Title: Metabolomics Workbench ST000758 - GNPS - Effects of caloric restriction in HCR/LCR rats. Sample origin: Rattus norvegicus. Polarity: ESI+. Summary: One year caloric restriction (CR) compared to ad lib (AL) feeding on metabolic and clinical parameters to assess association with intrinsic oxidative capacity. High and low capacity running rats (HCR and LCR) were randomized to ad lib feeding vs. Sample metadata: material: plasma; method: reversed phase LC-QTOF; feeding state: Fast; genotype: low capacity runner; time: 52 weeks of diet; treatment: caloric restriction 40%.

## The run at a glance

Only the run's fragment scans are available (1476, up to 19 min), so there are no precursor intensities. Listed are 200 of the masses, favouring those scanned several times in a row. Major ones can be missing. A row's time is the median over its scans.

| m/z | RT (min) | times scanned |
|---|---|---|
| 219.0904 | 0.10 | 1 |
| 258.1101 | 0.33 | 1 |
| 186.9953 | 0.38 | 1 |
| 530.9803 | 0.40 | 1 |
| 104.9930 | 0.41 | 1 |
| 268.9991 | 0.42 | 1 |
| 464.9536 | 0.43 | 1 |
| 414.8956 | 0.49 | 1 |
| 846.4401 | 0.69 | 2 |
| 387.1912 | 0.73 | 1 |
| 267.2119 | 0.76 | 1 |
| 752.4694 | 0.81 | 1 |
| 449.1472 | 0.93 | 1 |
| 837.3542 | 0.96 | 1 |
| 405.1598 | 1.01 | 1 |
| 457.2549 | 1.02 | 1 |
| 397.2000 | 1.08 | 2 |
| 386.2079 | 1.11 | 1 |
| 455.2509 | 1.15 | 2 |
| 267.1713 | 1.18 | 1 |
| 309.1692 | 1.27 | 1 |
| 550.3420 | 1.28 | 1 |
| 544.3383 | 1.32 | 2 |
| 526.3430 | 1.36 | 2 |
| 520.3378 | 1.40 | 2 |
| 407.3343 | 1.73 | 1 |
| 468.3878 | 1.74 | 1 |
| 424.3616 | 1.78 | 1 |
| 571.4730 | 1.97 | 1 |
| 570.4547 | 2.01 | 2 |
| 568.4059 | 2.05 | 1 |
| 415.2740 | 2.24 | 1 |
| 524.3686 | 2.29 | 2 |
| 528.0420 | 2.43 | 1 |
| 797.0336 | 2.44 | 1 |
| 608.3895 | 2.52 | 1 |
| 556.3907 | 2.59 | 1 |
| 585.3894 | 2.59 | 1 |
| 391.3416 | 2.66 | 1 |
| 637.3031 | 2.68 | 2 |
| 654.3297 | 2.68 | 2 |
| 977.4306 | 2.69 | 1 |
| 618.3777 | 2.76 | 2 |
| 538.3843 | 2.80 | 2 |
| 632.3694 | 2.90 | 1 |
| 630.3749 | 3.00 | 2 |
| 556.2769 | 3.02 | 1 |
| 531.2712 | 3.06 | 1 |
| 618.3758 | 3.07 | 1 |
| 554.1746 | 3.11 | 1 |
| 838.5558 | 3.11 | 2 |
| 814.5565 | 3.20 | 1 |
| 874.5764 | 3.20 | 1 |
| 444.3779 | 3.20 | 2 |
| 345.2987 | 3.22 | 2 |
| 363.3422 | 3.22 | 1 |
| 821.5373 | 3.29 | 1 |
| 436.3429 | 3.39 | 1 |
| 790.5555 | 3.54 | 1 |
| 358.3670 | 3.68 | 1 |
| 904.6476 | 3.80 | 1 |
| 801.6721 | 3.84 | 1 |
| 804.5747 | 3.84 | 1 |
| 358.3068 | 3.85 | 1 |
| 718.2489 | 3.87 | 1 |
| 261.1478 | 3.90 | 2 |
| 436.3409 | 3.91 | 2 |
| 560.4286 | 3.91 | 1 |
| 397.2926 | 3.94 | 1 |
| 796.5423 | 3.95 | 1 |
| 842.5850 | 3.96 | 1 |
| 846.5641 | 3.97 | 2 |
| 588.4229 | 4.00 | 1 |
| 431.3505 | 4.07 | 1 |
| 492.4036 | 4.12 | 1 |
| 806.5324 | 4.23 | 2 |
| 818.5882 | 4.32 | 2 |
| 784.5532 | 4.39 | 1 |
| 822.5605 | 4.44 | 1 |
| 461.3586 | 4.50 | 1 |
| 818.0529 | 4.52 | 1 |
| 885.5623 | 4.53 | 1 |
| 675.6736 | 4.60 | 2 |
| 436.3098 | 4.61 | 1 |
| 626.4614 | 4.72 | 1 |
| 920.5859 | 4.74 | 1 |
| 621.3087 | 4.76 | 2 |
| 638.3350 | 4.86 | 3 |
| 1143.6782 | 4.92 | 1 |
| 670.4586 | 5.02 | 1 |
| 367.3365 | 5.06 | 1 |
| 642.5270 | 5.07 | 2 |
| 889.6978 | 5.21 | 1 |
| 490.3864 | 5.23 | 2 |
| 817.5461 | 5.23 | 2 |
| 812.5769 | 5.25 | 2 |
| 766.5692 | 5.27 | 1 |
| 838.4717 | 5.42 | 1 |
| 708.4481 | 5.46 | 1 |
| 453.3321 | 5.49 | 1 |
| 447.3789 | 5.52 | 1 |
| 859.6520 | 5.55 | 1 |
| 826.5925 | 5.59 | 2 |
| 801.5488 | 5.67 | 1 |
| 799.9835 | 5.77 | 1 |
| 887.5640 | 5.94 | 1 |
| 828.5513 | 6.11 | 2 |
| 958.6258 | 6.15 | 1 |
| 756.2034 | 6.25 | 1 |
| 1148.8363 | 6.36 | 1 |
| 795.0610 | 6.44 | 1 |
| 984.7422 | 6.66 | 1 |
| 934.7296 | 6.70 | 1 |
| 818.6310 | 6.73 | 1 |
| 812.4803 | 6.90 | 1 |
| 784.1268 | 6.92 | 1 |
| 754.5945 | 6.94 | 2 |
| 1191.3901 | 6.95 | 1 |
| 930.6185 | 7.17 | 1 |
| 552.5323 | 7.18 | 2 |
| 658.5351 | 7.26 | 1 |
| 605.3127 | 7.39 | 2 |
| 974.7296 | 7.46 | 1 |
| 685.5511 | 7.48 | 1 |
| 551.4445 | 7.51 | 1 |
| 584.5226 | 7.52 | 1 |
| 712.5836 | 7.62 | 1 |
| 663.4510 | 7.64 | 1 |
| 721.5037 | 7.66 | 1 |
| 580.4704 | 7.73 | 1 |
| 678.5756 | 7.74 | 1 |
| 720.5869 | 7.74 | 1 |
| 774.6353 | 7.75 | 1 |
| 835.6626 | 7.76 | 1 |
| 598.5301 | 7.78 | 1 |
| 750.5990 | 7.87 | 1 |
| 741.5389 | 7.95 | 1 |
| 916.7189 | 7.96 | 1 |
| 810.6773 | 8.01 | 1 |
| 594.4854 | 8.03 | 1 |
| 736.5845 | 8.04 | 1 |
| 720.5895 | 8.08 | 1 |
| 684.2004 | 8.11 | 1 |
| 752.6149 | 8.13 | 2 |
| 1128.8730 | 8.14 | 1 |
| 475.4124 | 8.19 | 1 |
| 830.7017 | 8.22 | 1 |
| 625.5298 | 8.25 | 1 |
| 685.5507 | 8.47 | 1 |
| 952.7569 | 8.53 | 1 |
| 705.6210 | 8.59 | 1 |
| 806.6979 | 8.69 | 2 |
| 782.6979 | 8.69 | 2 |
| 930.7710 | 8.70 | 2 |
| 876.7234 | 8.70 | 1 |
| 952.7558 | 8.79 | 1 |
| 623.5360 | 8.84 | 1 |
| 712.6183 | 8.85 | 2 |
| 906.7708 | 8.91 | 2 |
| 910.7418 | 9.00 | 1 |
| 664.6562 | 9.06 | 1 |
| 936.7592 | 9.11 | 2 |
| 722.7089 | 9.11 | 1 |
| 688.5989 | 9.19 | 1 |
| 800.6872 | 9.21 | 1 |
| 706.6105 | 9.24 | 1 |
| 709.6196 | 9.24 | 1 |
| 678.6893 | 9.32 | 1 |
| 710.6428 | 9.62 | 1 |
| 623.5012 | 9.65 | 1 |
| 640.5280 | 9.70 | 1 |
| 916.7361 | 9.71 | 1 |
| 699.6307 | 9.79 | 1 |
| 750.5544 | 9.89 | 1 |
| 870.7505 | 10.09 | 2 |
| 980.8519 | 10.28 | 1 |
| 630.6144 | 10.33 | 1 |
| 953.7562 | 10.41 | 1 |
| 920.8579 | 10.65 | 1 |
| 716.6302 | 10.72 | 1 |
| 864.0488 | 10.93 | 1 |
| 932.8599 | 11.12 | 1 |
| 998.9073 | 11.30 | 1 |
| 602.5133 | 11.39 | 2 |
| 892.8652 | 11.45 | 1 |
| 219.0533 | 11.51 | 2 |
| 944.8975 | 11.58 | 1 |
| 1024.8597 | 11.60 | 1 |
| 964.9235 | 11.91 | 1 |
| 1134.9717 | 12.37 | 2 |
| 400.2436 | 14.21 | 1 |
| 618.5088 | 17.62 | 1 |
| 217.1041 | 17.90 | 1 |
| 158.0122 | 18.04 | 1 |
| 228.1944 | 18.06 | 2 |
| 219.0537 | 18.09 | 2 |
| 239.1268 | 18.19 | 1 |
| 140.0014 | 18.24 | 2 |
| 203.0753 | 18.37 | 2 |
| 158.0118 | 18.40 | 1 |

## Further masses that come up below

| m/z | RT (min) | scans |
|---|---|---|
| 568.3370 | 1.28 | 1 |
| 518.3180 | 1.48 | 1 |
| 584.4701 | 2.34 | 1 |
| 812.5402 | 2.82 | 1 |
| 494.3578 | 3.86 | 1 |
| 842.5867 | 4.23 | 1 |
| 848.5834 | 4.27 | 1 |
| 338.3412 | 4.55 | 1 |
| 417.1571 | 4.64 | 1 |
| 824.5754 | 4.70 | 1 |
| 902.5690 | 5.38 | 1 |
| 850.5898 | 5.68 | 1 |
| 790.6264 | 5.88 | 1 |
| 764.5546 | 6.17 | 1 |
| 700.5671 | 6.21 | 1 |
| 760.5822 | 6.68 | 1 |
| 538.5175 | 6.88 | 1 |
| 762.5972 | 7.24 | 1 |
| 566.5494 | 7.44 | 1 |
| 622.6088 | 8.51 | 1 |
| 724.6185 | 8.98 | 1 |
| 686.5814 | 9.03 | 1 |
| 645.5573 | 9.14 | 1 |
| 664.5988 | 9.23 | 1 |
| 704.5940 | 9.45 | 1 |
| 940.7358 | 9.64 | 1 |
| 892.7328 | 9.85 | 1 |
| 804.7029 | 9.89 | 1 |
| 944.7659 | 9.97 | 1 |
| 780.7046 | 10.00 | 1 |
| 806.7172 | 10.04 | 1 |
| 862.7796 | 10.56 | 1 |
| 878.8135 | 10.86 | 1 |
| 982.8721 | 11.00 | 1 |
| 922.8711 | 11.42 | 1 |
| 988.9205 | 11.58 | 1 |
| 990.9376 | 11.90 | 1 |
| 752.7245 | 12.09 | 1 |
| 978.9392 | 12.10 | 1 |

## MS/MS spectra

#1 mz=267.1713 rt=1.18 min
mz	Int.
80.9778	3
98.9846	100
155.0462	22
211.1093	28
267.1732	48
C12H27O4P, seen as [M+H]+; assigned to Tributyl phosphate, CCCCOP(=O)(OCCCC)OCCCC. Confidence 0.92. Class: Organic phosphoric acids and derivatives.
Ranked candidates for C12H27O4P [M+H]+:
- Tributyl phosphate, CCCCOP(=O)(OCCCC)OCCCC, p=0.92
- none of these, p=0.08
Fragment ions:
- 98.9846: H4O4P+
- 155.0462: C4H12O4P+
- 211.1093: C8H20O4P+ (piece *OP(=O)(OCCCC)OCCCC)
- 267.1732: C12H28O4P+ precursor

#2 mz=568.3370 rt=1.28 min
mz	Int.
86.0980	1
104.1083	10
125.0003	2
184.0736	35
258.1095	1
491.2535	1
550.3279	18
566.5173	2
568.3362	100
lysophosphatidylcholine; LPC 22:6; C30H50NO7P; [M+H]+.
Fragment ions:
- 125.0003: C2H6O4P+
- 184.0736: C5H15NO4P+
- 550.3279: C30H49NO6P+
- 568.3362: C30H51NO7P+ precursor

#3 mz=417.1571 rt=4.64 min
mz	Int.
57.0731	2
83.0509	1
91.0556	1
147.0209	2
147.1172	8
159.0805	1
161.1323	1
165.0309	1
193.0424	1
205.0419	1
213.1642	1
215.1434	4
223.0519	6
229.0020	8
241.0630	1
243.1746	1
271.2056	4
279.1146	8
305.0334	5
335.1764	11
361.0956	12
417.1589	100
[M+H]+ of C19H30O6P2, probably CC(C)(C)c1ccc(OP2OCC3(COP(O)OC3)CO2)c(C(C)(C)C)c1. Confidence 0.79. Class: Benzene and substituted derivatives.
Ranked candidates for C19H30O6P2 [M+H]+:
- CC(C)(C)c1ccc(OP2OCC3(COP(O)OC3)CO2)c(C(C)(C)C)c1, p=0.79
- none of these, p=0.21
Fragment ions:
- 147.0209: C5H8O3P+
- 147.1172: C11H15+
- 159.0805: C11H11O+
- 161.1323: C12H17+
- 213.1642: C16H21+
- 215.1434: C15H19O+
- 223.0519: C11H12O3P+
- 229.0020: C5H11O6P2+ (piece *OP1OCC2(COP(O)OC2)CO1)
- 243.1746: C17H23O+
- 279.1146: C15H20O3P+
- 305.0334: C11H15O6P2+
- 335.1764: C19H28O3P+
- 361.0956: C15H23O6P2+
- 417.1589: C19H31O6P2+ precursor

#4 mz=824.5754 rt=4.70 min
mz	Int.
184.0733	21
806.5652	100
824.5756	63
Tentatively the lipid PC O-38:6;O2 (C46H82NO9P, [M+H]+). Confidence 0.57.
Fragment ions:
- 184.0733: C5H15NO4P+
- 806.5652: C46H81NO8P+
- 824.5756: C46H83NO9P+ precursor

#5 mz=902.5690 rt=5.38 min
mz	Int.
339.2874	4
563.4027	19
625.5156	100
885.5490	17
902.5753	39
Lipid: PI 38:5 (C47H81O13P, [M+NH4]+). Only the total of carbons and double bonds is known.
Fragment ions:
- 339.2874: C21H39O3+
- 885.5490: C47H82O13P+
- 902.5753: C47H85NO13P+ precursor

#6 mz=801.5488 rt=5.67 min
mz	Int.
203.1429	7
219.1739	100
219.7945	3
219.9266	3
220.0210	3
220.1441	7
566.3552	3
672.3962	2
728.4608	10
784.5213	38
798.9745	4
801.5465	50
[M+NH4]+ of C48H69N3O6; best candidate, uncertain: Irganox 3114, CC(C)(C)c1cc(Cn2c(=O)n(Cc3cc(C(C)(C)C)c(O)c(C(C)(C)C)c3)c(=O)n(Cc3cc(C(C)(C)C)c(O)c(C(C)(C)C)c3)c2=O)cc(C(C)(C)C)c1O. Confidence 0.66. Class: Benzene and substituted derivatives.
Ranked candidates for C48H69N3O6 [M+NH4]+:
- Irganox 3114, CC(C)(C)c1cc(Cn2c(=O)n(Cc3cc(C(C)(C)C)c(O)c(C(C)(C)C)c3)c(=O)n(Cc3cc(C(C)(C)C)c(O)c(C(C)(C)C)c3)c2=O)cc(C(C)(C)C)c1O, p=0.66
- none of these, p=0.34
Fragment ions:
- 203.1429: C14H19O+
- 219.1739: C15H23O+
- 220.1441: C12H18N3O+
- 728.4608: C44H62N3O6+
- 784.5213: C48H70N3O6+
- 801.5465: C48H73N4O6+ precursor

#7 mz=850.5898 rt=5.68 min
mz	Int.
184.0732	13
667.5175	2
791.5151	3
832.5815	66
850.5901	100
Tentatively the lipid PC 40:6;O (C48H84NO9P, [M+H]+). Confidence 0.53.
Fragment ions:
- 184.0732: C5H15NO4P+
- 832.5815: C48H83NO8P+
- 850.5901: C48H85NO9P+ precursor

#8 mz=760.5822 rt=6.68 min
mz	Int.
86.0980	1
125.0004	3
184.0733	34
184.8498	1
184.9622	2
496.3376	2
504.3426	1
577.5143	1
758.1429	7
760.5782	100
PC 34:1, C42H82NO8P, [M+H]+; phosphatidylcholine by its class-specific fragments.
Fragment ions:
- 125.0004: C2H6O4P+
- 184.0733: C5H15NO4P+
- 496.3376: C24H51NO7P+
- 760.5782: C42H83NO8P+ precursor

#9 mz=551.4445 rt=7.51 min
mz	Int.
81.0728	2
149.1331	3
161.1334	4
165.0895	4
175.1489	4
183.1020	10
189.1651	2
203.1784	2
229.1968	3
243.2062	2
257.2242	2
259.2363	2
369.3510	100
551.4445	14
Probably CE 10:3;O, C37H58O3, as [M+H]+. Confidence 0.72.
Fragment ions:
- 183.1020: C10H15O3+
- 369.3510: C27H45+
- 551.4445: C37H59O3+ precursor

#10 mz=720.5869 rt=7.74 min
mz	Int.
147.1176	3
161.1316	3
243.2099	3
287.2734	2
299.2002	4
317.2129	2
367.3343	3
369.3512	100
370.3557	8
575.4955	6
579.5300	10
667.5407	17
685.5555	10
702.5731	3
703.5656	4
[M+NH4]+ of C47H74O4; best candidate, uncertain: CCCCCC(O)C=CC1C(=O)C=CC1CC=CCCCC(=O)OC1CCC2(C)C(=CCC3C2CCC2(C)C(C(C)CCCC(C)C)CCC32)C1. Confidence 0.63. Class: Steroids and steroid derivatives.
Ranked candidates for C47H74O4 [M+NH4]+:
- CCCCCC(O)C=CC1C(=O)C=CC1CC=CCCCC(=O)OC1CCC2(C)C(=CCC3C2CCC2(C)C(C(C)CCCC(C)C)CCC32)C1, p=0.63
- none of these, p=0.37
Fragment ions:
- 299.2002: C20H27O2+
- 369.3512: C27H45+
- 579.5300: C37H71O4+
- 667.5407: C47H71O2+
- 685.5555: C47H73O3+
- 703.5656: C47H75O4+

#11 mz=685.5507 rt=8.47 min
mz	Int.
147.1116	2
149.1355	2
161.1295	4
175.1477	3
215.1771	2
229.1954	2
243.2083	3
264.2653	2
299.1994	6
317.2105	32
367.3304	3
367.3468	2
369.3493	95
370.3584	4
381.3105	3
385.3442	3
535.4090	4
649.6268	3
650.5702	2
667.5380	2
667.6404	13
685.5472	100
Tentatively CCCc1oc(CCCCCCCCC(=O)OC2CCC3(C)C(=CCC4C3CCC3(C)C(C(C)CCCC(C)C)CCC43)C2)c(C)c1C or a related isomer (C45H74O3, [M+Na]+). Confidence 0.52. Class: Steroids and steroid derivatives. Another ion of the same compound would help confirm this.

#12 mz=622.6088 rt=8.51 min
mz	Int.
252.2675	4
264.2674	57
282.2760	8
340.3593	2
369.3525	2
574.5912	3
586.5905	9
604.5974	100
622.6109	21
Cer 18:1;O2/22:0, C40H79NO3, [M+H]+; ceramide by its class-specific fragments.
Fragment ions:
- 264.2674: C18H34N+
- 586.5905: C40H76NO+
- 622.6109: C40H80NO3+ precursor

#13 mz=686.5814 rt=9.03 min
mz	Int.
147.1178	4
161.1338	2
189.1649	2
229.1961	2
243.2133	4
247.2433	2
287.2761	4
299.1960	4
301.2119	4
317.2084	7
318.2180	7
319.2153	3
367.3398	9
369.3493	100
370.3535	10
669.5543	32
cholesteryl ester; CE 20:6; C47H72O2; [M+NH4]+.
Fragment ions:
- 369.3493: C27H45+

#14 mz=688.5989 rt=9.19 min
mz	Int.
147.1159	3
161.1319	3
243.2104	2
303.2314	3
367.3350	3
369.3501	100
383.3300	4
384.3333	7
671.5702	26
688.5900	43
CE 20:5, C47H74O2, [M+NH4]+; cholesteryl ester by its class-specific fragments.
Fragment ions:
- 369.3501: C27H45+
- 383.3300: C27H43O+

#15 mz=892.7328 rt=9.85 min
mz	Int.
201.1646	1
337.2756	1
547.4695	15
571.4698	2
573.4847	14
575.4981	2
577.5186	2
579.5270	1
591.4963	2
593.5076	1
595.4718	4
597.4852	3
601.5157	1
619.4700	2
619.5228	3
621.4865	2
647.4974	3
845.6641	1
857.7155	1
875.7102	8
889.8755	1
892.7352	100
triacylglycerol; TG 54:8; C57H94O6; [M+NH4]+.
Fragment ions:
- 201.1646: C15H21+
- 337.2756: C21H37O3+
- 547.4695: C35H63O4+
- 571.4698: C37H63O4+
- 573.4847: C37H65O4+
- 577.5186: C37H69O4+
- 591.4963: C37H67O5+
- 595.4718: C39H63O4+
- 597.4852: C39H65O4+
- 601.5157: C39H69O4+
- 619.4700: C41H63O4+
- 621.4865: C41H65O4+
- 875.7102: C57H95O6+
- 892.7352: C57H98NO6+ precursor

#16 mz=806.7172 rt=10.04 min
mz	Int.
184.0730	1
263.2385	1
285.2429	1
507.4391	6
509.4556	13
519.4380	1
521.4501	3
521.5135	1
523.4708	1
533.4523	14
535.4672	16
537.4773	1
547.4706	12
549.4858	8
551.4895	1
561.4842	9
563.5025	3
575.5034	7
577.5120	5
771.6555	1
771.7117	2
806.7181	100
Level 3: TG 47:2 | C50H92O6 | [M+NH4]+.
Fragment ions:
- 263.2385: C18H31O+
- 285.2429: C17H33O3+
- 507.4391: C32H59O4+
- 509.4556: C32H61O4+
- 519.4380: C33H59O4+
- 523.4708: C33H63O4+
- 533.4523: C34H61O4+
- 547.4706: C35H63O4+
- 549.4858: C35H65O4+
- 561.4842: C36H65O4+
- 563.5025: C36H67O4+
- 575.5034: C37H67O4+
- 771.7117: C50H93NO4+•
- 806.7181: C50H96NO6+ precursor

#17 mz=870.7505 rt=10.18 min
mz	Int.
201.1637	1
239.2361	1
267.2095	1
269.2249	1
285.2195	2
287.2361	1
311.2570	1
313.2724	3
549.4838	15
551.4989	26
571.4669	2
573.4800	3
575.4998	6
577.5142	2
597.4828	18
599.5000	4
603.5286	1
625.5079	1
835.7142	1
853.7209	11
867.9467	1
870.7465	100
[M+NH4]+ of TG 52:5, C55H96O6 (rule-based lipid annotation).
Fragment ions:
- 267.2095: C20H27+
- 285.2195: C20H29O+
- 287.2361: C20H31O+
- 313.2724: C19H37O3+
- 549.4838: C35H65O4+
- 551.4989: C35H67O4+
- 575.4998: C37H67O4+
- 597.4828: C39H65O4+
- 599.5000: C39H67O4+
- 853.7209: C55H97O6+
- 870.7465: C55H100NO6+ precursor

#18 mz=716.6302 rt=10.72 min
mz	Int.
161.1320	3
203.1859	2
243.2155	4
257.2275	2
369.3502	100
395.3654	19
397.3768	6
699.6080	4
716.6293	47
Lipid: CE 22:5 (C49H78O2, [M+NH4]+).
Fragment ions:
- 369.3502: C27H45+
- 395.3654: C29H47+
- 716.6293: C49H82NO2+ precursor

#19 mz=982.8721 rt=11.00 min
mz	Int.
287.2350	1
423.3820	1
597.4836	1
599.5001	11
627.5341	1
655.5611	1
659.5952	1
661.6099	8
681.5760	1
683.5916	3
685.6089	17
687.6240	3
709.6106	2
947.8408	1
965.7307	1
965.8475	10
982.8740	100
Level 3: TG 60:5 | C63H112O6 | [M+NH4]+.
Fragment ions:
- 599.5001: C39H67O4+
- 627.5341: C41H71O4+
- 655.5611: C43H75O4+
- 659.5952: C43H79O4+
- 661.6099: C43H81O4+
- 681.5760: C45H77O4+
- 685.6089: C45H81O4+
- 687.6240: C45H83O4+
- 709.6106: C47H81O4+
- 947.8408: C63H111O5+
- 965.8475: C63H113O6+
- 982.8740: C63H116NO6+ precursor

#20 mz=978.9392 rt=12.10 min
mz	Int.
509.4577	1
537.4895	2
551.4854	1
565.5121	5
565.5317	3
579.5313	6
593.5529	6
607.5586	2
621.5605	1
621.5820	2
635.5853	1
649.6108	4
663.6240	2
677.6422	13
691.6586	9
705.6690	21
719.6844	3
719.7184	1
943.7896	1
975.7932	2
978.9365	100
Lipid: TG 59:0 (C62H120O6, [M+NH4]+).
Fragment ions:
- 579.5313: C37H71O4+
- 593.5529: C38H73O4+
- 621.5820: C40H77O4+
- 649.6108: C42H81O4+
- 663.6240: C43H83O4+
- 677.6422: C44H85O4+
- 691.6586: C45H87O4+
- 978.9365: C62H124NO6+ precursor

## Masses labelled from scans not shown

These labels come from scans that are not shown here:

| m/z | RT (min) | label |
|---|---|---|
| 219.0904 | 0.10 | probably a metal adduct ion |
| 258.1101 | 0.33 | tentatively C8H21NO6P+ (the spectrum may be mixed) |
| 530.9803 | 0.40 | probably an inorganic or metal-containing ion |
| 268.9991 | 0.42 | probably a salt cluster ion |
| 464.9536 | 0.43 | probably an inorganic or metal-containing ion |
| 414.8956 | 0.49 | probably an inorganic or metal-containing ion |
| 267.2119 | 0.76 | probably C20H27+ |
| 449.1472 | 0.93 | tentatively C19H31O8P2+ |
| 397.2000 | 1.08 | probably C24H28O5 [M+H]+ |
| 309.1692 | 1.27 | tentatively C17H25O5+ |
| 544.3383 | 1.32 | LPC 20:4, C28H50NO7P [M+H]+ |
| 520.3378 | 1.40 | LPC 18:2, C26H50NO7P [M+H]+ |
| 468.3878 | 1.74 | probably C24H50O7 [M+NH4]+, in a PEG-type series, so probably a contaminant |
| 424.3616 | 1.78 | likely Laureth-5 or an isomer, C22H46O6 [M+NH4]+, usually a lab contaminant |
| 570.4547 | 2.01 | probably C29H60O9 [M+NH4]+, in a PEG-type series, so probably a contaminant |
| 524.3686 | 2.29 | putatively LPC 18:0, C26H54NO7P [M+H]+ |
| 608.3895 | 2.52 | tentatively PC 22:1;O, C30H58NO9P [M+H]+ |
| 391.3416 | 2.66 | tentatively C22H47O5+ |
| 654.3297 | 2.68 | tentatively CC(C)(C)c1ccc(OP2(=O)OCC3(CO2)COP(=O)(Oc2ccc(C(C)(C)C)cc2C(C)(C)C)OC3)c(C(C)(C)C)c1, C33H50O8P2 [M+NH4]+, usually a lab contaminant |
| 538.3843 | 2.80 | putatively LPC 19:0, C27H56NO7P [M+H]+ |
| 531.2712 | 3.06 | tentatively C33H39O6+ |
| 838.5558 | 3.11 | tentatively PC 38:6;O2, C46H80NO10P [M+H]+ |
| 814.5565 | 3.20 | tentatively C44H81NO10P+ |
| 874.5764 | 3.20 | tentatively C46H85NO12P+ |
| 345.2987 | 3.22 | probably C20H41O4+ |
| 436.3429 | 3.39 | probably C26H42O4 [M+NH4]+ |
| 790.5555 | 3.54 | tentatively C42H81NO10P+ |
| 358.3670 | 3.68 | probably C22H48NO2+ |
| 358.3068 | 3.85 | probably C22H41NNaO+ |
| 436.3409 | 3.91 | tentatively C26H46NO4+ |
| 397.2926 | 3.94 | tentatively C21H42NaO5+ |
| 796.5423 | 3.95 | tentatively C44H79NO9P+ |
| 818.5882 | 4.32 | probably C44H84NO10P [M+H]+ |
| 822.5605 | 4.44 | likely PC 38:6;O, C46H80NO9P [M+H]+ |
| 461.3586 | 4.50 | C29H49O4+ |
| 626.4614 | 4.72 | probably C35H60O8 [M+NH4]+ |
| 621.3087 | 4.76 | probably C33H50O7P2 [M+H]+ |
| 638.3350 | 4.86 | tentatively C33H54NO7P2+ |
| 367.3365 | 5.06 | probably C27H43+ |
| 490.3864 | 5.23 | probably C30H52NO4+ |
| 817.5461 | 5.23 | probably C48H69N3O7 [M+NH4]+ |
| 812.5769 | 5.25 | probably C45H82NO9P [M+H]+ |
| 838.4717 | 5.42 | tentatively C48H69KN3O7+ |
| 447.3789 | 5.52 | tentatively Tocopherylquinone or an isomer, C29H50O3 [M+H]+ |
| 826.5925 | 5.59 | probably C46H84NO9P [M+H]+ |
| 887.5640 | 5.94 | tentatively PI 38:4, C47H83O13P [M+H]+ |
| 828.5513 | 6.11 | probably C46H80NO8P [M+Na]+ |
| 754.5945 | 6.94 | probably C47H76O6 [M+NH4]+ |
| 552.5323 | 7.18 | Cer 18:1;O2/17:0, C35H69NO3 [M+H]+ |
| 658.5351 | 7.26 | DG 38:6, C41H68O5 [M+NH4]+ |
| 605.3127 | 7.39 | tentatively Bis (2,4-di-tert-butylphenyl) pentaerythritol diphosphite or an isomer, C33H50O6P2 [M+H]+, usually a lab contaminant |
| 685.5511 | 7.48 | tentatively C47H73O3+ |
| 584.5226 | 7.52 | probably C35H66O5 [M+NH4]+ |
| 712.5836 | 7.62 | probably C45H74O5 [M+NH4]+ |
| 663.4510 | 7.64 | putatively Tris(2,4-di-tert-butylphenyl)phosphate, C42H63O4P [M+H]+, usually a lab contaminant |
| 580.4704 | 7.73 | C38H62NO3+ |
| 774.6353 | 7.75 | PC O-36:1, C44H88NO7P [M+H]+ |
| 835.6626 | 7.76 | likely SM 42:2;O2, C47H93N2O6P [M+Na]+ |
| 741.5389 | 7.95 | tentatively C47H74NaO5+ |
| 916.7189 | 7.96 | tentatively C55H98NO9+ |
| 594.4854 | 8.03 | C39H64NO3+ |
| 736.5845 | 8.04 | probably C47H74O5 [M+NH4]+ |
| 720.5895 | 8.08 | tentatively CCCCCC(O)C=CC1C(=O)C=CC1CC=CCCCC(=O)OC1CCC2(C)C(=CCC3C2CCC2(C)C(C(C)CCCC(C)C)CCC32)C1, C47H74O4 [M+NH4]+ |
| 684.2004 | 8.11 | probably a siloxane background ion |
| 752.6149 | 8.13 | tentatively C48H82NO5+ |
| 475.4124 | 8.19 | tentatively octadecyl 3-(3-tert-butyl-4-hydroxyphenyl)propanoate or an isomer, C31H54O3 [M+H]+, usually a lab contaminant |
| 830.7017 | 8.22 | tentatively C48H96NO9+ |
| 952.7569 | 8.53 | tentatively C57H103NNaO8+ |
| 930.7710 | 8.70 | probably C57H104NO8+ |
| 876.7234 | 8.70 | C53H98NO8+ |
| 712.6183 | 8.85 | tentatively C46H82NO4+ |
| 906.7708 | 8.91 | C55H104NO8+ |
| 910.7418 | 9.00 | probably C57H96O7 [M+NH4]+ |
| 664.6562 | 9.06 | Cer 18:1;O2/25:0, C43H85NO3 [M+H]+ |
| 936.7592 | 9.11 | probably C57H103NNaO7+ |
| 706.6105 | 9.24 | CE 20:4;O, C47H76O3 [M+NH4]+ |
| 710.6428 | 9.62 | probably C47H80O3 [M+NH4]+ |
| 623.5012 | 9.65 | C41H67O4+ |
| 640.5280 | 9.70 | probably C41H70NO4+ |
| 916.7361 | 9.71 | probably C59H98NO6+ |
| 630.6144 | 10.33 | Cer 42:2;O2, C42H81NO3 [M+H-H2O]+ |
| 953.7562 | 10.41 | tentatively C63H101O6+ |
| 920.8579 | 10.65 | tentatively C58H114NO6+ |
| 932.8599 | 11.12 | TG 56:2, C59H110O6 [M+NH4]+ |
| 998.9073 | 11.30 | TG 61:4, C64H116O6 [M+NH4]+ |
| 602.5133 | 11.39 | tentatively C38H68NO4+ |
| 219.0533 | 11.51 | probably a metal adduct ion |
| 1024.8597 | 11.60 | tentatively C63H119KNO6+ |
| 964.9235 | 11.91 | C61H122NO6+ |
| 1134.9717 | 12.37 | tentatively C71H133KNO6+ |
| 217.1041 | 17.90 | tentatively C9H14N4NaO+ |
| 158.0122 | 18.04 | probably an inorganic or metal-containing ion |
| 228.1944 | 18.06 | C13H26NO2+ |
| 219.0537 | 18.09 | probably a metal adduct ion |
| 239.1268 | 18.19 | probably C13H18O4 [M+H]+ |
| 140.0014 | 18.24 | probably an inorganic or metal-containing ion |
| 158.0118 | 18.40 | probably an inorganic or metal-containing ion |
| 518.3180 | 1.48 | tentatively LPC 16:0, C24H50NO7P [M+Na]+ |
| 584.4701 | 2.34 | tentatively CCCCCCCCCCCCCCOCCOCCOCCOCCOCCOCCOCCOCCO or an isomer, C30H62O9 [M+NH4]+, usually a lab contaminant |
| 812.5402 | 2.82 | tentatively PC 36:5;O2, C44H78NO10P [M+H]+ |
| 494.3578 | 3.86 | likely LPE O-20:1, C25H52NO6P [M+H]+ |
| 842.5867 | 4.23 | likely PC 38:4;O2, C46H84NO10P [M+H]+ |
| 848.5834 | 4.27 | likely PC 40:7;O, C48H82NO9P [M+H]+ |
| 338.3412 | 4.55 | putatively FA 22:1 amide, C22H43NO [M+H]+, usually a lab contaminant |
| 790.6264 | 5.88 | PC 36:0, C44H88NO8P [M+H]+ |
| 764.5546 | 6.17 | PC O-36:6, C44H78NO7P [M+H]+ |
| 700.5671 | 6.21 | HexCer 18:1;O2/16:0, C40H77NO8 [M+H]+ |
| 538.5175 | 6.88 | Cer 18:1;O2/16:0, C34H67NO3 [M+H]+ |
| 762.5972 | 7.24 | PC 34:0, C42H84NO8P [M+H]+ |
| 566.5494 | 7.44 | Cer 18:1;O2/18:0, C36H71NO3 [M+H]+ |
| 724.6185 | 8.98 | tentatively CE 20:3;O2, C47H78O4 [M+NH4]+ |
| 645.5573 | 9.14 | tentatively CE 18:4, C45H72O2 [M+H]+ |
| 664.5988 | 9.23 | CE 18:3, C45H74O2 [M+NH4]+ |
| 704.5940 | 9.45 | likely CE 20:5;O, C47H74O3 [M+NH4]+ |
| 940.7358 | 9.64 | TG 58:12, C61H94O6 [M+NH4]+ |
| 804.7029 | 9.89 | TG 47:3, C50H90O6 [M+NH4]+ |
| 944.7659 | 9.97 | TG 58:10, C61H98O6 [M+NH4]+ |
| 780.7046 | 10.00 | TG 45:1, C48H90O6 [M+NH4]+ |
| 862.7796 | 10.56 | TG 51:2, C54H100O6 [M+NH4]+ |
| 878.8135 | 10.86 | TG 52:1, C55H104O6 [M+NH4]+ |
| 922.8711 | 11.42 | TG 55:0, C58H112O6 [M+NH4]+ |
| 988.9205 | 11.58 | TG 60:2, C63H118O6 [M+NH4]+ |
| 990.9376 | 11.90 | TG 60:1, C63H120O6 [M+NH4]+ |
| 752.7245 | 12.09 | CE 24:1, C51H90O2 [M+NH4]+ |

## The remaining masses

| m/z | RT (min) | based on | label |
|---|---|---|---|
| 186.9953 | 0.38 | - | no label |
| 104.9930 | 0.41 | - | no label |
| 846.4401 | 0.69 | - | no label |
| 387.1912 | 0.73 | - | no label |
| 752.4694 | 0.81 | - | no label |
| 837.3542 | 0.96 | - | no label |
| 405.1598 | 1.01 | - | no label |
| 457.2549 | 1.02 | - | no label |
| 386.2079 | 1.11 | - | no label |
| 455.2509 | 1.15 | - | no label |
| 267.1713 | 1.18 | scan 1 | Tributyl phosphate, C12H27O4P [M+H]+, usually a lab contaminant |
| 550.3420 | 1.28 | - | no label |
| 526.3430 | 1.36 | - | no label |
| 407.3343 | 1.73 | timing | probably [M+H]+ of the molecule that gives 424.3616 (likely Laureth-5 or an isomer), usually a lab contaminant |
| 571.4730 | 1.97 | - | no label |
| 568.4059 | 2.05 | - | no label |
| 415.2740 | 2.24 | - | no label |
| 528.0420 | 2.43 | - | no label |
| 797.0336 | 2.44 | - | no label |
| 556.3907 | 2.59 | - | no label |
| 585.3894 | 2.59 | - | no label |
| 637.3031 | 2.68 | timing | probably [M+H]+ of the molecule that gives 654.3297 (C33H50O8P2), usually a lab contaminant |
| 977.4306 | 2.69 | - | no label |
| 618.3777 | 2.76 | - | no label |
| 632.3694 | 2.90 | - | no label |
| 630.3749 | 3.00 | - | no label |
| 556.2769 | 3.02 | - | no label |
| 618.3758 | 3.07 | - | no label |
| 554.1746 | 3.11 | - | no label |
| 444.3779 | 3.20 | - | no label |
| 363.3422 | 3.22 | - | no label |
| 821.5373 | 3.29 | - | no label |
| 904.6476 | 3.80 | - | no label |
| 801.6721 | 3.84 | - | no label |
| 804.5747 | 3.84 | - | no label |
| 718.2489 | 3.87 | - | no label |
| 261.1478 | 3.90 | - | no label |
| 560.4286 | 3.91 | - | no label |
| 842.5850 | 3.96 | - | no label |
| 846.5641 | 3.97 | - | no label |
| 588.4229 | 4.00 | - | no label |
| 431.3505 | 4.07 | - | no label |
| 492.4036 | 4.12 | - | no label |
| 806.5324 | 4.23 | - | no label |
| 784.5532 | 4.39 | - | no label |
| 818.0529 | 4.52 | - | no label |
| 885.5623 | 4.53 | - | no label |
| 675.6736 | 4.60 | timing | probably [2M+H]+ of the molecule that gives 338.3412 (putatively FA 22:1 amide), usually a lab contaminant |
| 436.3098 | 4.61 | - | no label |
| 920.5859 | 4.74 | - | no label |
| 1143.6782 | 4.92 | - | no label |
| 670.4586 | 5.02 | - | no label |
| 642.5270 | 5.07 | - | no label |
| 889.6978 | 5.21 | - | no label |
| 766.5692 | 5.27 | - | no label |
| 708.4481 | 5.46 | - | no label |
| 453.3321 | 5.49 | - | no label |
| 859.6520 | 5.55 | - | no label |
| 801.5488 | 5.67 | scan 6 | tentatively Irganox 3114, C48H69N3O6 [M+NH4]+, usually a lab contaminant |
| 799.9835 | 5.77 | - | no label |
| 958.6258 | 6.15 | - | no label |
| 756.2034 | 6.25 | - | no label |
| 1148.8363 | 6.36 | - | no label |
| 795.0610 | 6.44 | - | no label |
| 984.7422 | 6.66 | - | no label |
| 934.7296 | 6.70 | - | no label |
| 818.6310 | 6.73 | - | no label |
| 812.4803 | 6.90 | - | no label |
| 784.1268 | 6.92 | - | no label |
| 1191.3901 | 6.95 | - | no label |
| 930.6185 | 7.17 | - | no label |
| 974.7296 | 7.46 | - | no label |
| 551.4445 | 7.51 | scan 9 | likely CE 10:3;O, C37H58O3 [M+H]+ |
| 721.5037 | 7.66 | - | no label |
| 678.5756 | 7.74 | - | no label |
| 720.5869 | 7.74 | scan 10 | tentatively CCCCCC(O)C=CC1C(=O)C=CC1CC=CCCCC(=O)OC1CCC2(C)C(=CCC3C2CCC2(C)C(C(C)CCCC(C)C)CCC32)C1, C47H74O4 [M+NH4]+ |
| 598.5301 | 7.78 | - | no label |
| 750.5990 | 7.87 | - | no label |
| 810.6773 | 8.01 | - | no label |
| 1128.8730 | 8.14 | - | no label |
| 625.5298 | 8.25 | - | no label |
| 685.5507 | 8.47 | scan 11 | tentatively CCCc1oc(CCCCCCCCC(=O)OC2CCC3(C)C(=CCC4C3CCC3(C)C(C(C)CCCC(C)C)CCC43)C2)c(C)c1C or an isomer, C45H74O3 [M+Na]+ |
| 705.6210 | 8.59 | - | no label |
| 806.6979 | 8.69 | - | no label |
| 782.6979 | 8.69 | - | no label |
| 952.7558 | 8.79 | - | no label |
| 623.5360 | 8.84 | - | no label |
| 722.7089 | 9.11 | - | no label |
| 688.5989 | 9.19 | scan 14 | CE 20:5, C47H74O2 [M+NH4]+ |
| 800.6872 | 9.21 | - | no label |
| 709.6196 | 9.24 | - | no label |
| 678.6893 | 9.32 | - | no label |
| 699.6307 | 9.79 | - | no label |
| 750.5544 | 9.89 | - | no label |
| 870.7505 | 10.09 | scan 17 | TG 52:5, C55H96O6 [M+NH4]+ |
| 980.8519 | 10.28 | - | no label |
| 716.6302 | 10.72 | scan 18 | CE 22:5, C49H78O2 [M+NH4]+ |
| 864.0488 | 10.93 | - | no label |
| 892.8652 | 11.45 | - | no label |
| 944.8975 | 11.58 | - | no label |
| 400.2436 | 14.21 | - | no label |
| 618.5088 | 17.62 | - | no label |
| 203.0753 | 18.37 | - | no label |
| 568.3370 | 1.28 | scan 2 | LPC 22:6, C30H50NO7P [M+H]+ |
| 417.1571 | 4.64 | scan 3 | likely CC(C)(C)c1ccc(OP2OCC3(COP(O)OC3)CO2)c(C(C)(C)C)c1, C19H30O6P2 [M+H]+, usually a lab contaminant |
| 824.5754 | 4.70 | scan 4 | tentatively PC O-38:6;O2, C46H82NO9P [M+H]+ |
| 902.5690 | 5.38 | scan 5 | PI 38:5, C47H81O13P [M+NH4]+ |
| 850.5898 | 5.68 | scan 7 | tentatively PC 40:6;O, C48H84NO9P [M+H]+ |
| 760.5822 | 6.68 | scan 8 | PC 34:1, C42H82NO8P [M+H]+ |
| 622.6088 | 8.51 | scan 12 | Cer 18:1;O2/22:0, C40H79NO3 [M+H]+ |
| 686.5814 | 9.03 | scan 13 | CE 20:6, C47H72O2 [M+NH4]+ |
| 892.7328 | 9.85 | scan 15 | TG 54:8, C57H94O6 [M+NH4]+ |
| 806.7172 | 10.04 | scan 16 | TG 47:2, C50H92O6 [M+NH4]+ |
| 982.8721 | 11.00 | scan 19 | TG 60:5, C63H112O6 [M+NH4]+ |
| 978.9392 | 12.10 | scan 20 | TG 59:0, C62H120O6 [M+NH4]+ |

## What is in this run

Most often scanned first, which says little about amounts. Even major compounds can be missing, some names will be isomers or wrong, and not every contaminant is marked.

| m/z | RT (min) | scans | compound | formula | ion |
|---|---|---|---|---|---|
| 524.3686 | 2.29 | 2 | putatively LPC 18:0 | C26H54NO7P | [M+H]+ |
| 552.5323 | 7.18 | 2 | Cer 18:1;O2/17:0 | C35H69NO3 | [M+H]+ |
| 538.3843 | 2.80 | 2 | putatively LPC 19:0 | C27H56NO7P | [M+H]+ |
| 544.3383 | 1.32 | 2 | LPC 20:4 | C28H50NO7P | [M+H]+ |
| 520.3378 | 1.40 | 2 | LPC 18:2 | C26H50NO7P | [M+H]+ |
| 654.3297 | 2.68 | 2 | tentatively CC(C)(C)c1ccc(OP2(=O)OCC3(CO2)COP(=O)(Oc2ccc(C(C)(C)C)cc2C(C)(C)C)OC3)c(C(C)(C)C)c1, usually a lab contaminant | C33H50O8P2 | [M+NH4]+ |
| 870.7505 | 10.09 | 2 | TG 52:5 | C55H96O6 | [M+NH4]+ |
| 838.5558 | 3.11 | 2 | tentatively PC 38:6;O2 | C46H80NO10P | [M+H]+ |
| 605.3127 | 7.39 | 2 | tentatively Bis (2,4-di-tert-butylphenyl) pentaerythritol diphosphite or an isomer, usually a lab contaminant | C33H50O6P2 | [M+H]+ |
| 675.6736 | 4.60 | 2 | putatively FA 22:1 amide, usually a lab contaminant | C22H43NO | probably [2M+H]+ |
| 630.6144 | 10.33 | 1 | Cer 42:2;O2 | C42H81NO3 | [M+H-H2O]+ |
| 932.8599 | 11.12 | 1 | TG 56:2 | C59H110O6 | [M+NH4]+ |
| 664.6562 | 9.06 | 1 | Cer 18:1;O2/25:0 | C43H85NO3 | [M+H]+ |
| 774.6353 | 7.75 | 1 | PC O-36:1 | C44H88NO7P | [M+H]+ |
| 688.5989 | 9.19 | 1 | CE 20:5 | C47H74O2 | [M+NH4]+ |
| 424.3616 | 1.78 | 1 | likely Laureth-5 or an isomer, usually a lab contaminant | C22H46O6 | [M+NH4]+ |
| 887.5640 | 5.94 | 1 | tentatively PI 38:4 | C47H83O13P | [M+H]+ |
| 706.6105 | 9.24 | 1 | CE 20:4;O | C47H76O3 | [M+NH4]+ |
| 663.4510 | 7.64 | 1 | putatively Tris(2,4-di-tert-butylphenyl)phosphate, usually a lab contaminant | C42H63O4P | [M+H]+ |
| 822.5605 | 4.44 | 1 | likely PC 38:6;O | C46H80NO9P | [M+H]+ |
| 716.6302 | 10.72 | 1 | CE 22:5 | C49H78O2 | [M+NH4]+ |
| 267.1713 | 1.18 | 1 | Tributyl phosphate, usually a lab contaminant | C12H27O4P | [M+H]+ |
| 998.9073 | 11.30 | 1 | TG 61:4 | C64H116O6 | [M+NH4]+ |
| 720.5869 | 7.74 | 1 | tentatively CCCCCC(O)C=CC1C(=O)C=CC1CC=CCCCC(=O)OC1CCC2(C)C(=CCC3C2CCC2(C)C(C(C)CCCC(C)C)CCC32)C1 | C47H74O4 | [M+NH4]+ |
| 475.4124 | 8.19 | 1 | tentatively octadecyl 3-(3-tert-butyl-4-hydroxyphenyl)propanoate or an isomer, usually a lab contaminant | C31H54O3 | [M+H]+ |
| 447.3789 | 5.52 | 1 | tentatively Tocopherylquinone or an isomer | C29H50O3 | [M+H]+ |
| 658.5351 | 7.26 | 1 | DG 38:6 | C41H68O5 | [M+NH4]+ |
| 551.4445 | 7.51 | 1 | likely CE 10:3;O | C37H58O3 | [M+H]+ |
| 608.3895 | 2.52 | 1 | tentatively PC 22:1;O | C30H58NO9P | [M+H]+ |
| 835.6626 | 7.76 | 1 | likely SM 42:2;O2 | C47H93N2O6P | [M+Na]+ |
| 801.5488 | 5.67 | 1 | tentatively Irganox 3114, usually a lab contaminant | C48H69N3O6 | [M+NH4]+ |
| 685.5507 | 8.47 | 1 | tentatively CCCc1oc(CCCCCCCCC(=O)OC2CCC3(C)C(=CCC4C3CCC3(C)C(C(C)CCCC(C)C)CCC43)C2)c(C)c1C or an isomer | C45H74O3 | [M+Na]+ |
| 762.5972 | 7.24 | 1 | PC 34:0 | C42H84NO8P | [M+H]+ |
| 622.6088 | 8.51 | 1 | Cer 18:1;O2/22:0 | C40H79NO3 | [M+H]+ |
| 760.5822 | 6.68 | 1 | PC 34:1 | C42H82NO8P | [M+H]+ |
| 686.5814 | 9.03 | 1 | CE 20:6 | C47H72O2 | [M+NH4]+ |
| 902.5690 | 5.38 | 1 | PI 38:5 | C47H81O13P | [M+NH4]+ |
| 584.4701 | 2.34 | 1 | tentatively CCCCCCCCCCCCCCOCCOCCOCCOCCOCCOCCOCCOCCO or an isomer, usually a lab contaminant | C30H62O9 | [M+NH4]+ |
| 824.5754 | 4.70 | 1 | tentatively PC O-38:6;O2 | C46H82NO9P | [M+H]+ |
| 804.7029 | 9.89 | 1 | TG 47:3 | C50H90O6 | [M+NH4]+ |
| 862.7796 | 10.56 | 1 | TG 51:2 | C54H100O6 | [M+NH4]+ |
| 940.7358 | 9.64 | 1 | TG 58:12 | C61H94O6 | [M+NH4]+ |
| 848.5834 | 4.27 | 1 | likely PC 40:7;O | C48H82NO9P | [M+H]+ |
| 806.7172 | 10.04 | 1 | TG 47:2 | C50H92O6 | [M+NH4]+ |
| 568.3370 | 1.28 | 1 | LPC 22:6 | C30H50NO7P | [M+H]+ |
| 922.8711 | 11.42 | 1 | TG 55:0 | C58H112O6 | [M+NH4]+ |
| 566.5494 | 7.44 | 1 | Cer 18:1;O2/18:0 | C36H71NO3 | [M+H]+ |
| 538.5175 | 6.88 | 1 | Cer 18:1;O2/16:0 | C34H67NO3 | [M+H]+ |
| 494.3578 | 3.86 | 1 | likely LPE O-20:1 | C25H52NO6P | [M+H]+ |
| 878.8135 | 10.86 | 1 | TG 52:1 | C55H104O6 | [M+NH4]+ |
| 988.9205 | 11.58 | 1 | TG 60:2 | C63H118O6 | [M+NH4]+ |
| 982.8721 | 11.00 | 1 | TG 60:5 | C63H112O6 | [M+NH4]+ |
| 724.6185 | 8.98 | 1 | tentatively CE 20:3;O2 | C47H78O4 | [M+NH4]+ |
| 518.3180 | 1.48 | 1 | tentatively LPC 16:0 | C24H50NO7P | [M+Na]+ |
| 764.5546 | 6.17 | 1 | PC O-36:6 | C44H78NO7P | [M+H]+ |
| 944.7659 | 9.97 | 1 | TG 58:10 | C61H98O6 | [M+NH4]+ |
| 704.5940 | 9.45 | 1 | likely CE 20:5;O | C47H74O3 | [M+NH4]+ |
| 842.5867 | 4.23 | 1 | likely PC 38:4;O2 | C46H84NO10P | [M+H]+ |
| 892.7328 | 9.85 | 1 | TG 54:8 | C57H94O6 | [M+NH4]+ |
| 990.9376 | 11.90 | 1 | TG 60:1 | C63H120O6 | [M+NH4]+ |
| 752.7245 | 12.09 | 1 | CE 24:1 | C51H90O2 | [M+NH4]+ |
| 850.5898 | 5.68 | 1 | tentatively PC 40:6;O | C48H84NO9P | [M+H]+ |
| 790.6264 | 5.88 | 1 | PC 36:0 | C44H88NO8P | [M+H]+ |
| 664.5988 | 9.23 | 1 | CE 18:3 | C45H74O2 | [M+NH4]+ |
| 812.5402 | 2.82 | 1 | tentatively PC 36:5;O2 | C44H78NO10P | [M+H]+ |
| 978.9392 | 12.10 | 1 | TG 59:0 | C62H120O6 | [M+NH4]+ |
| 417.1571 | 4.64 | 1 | likely CC(C)(C)c1ccc(OP2OCC3(COP(O)OC3)CO2)c(C(C)(C)C)c1, usually a lab contaminant | C19H30O6P2 | [M+H]+ |
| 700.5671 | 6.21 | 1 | HexCer 18:1;O2/16:0 | C40H77NO8 | [M+H]+ |
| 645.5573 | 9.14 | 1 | tentatively CE 18:4 | C45H72O2 | [M+H]+ |
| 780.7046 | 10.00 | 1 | TG 45:1 | C48H90O6 | [M+NH4]+ |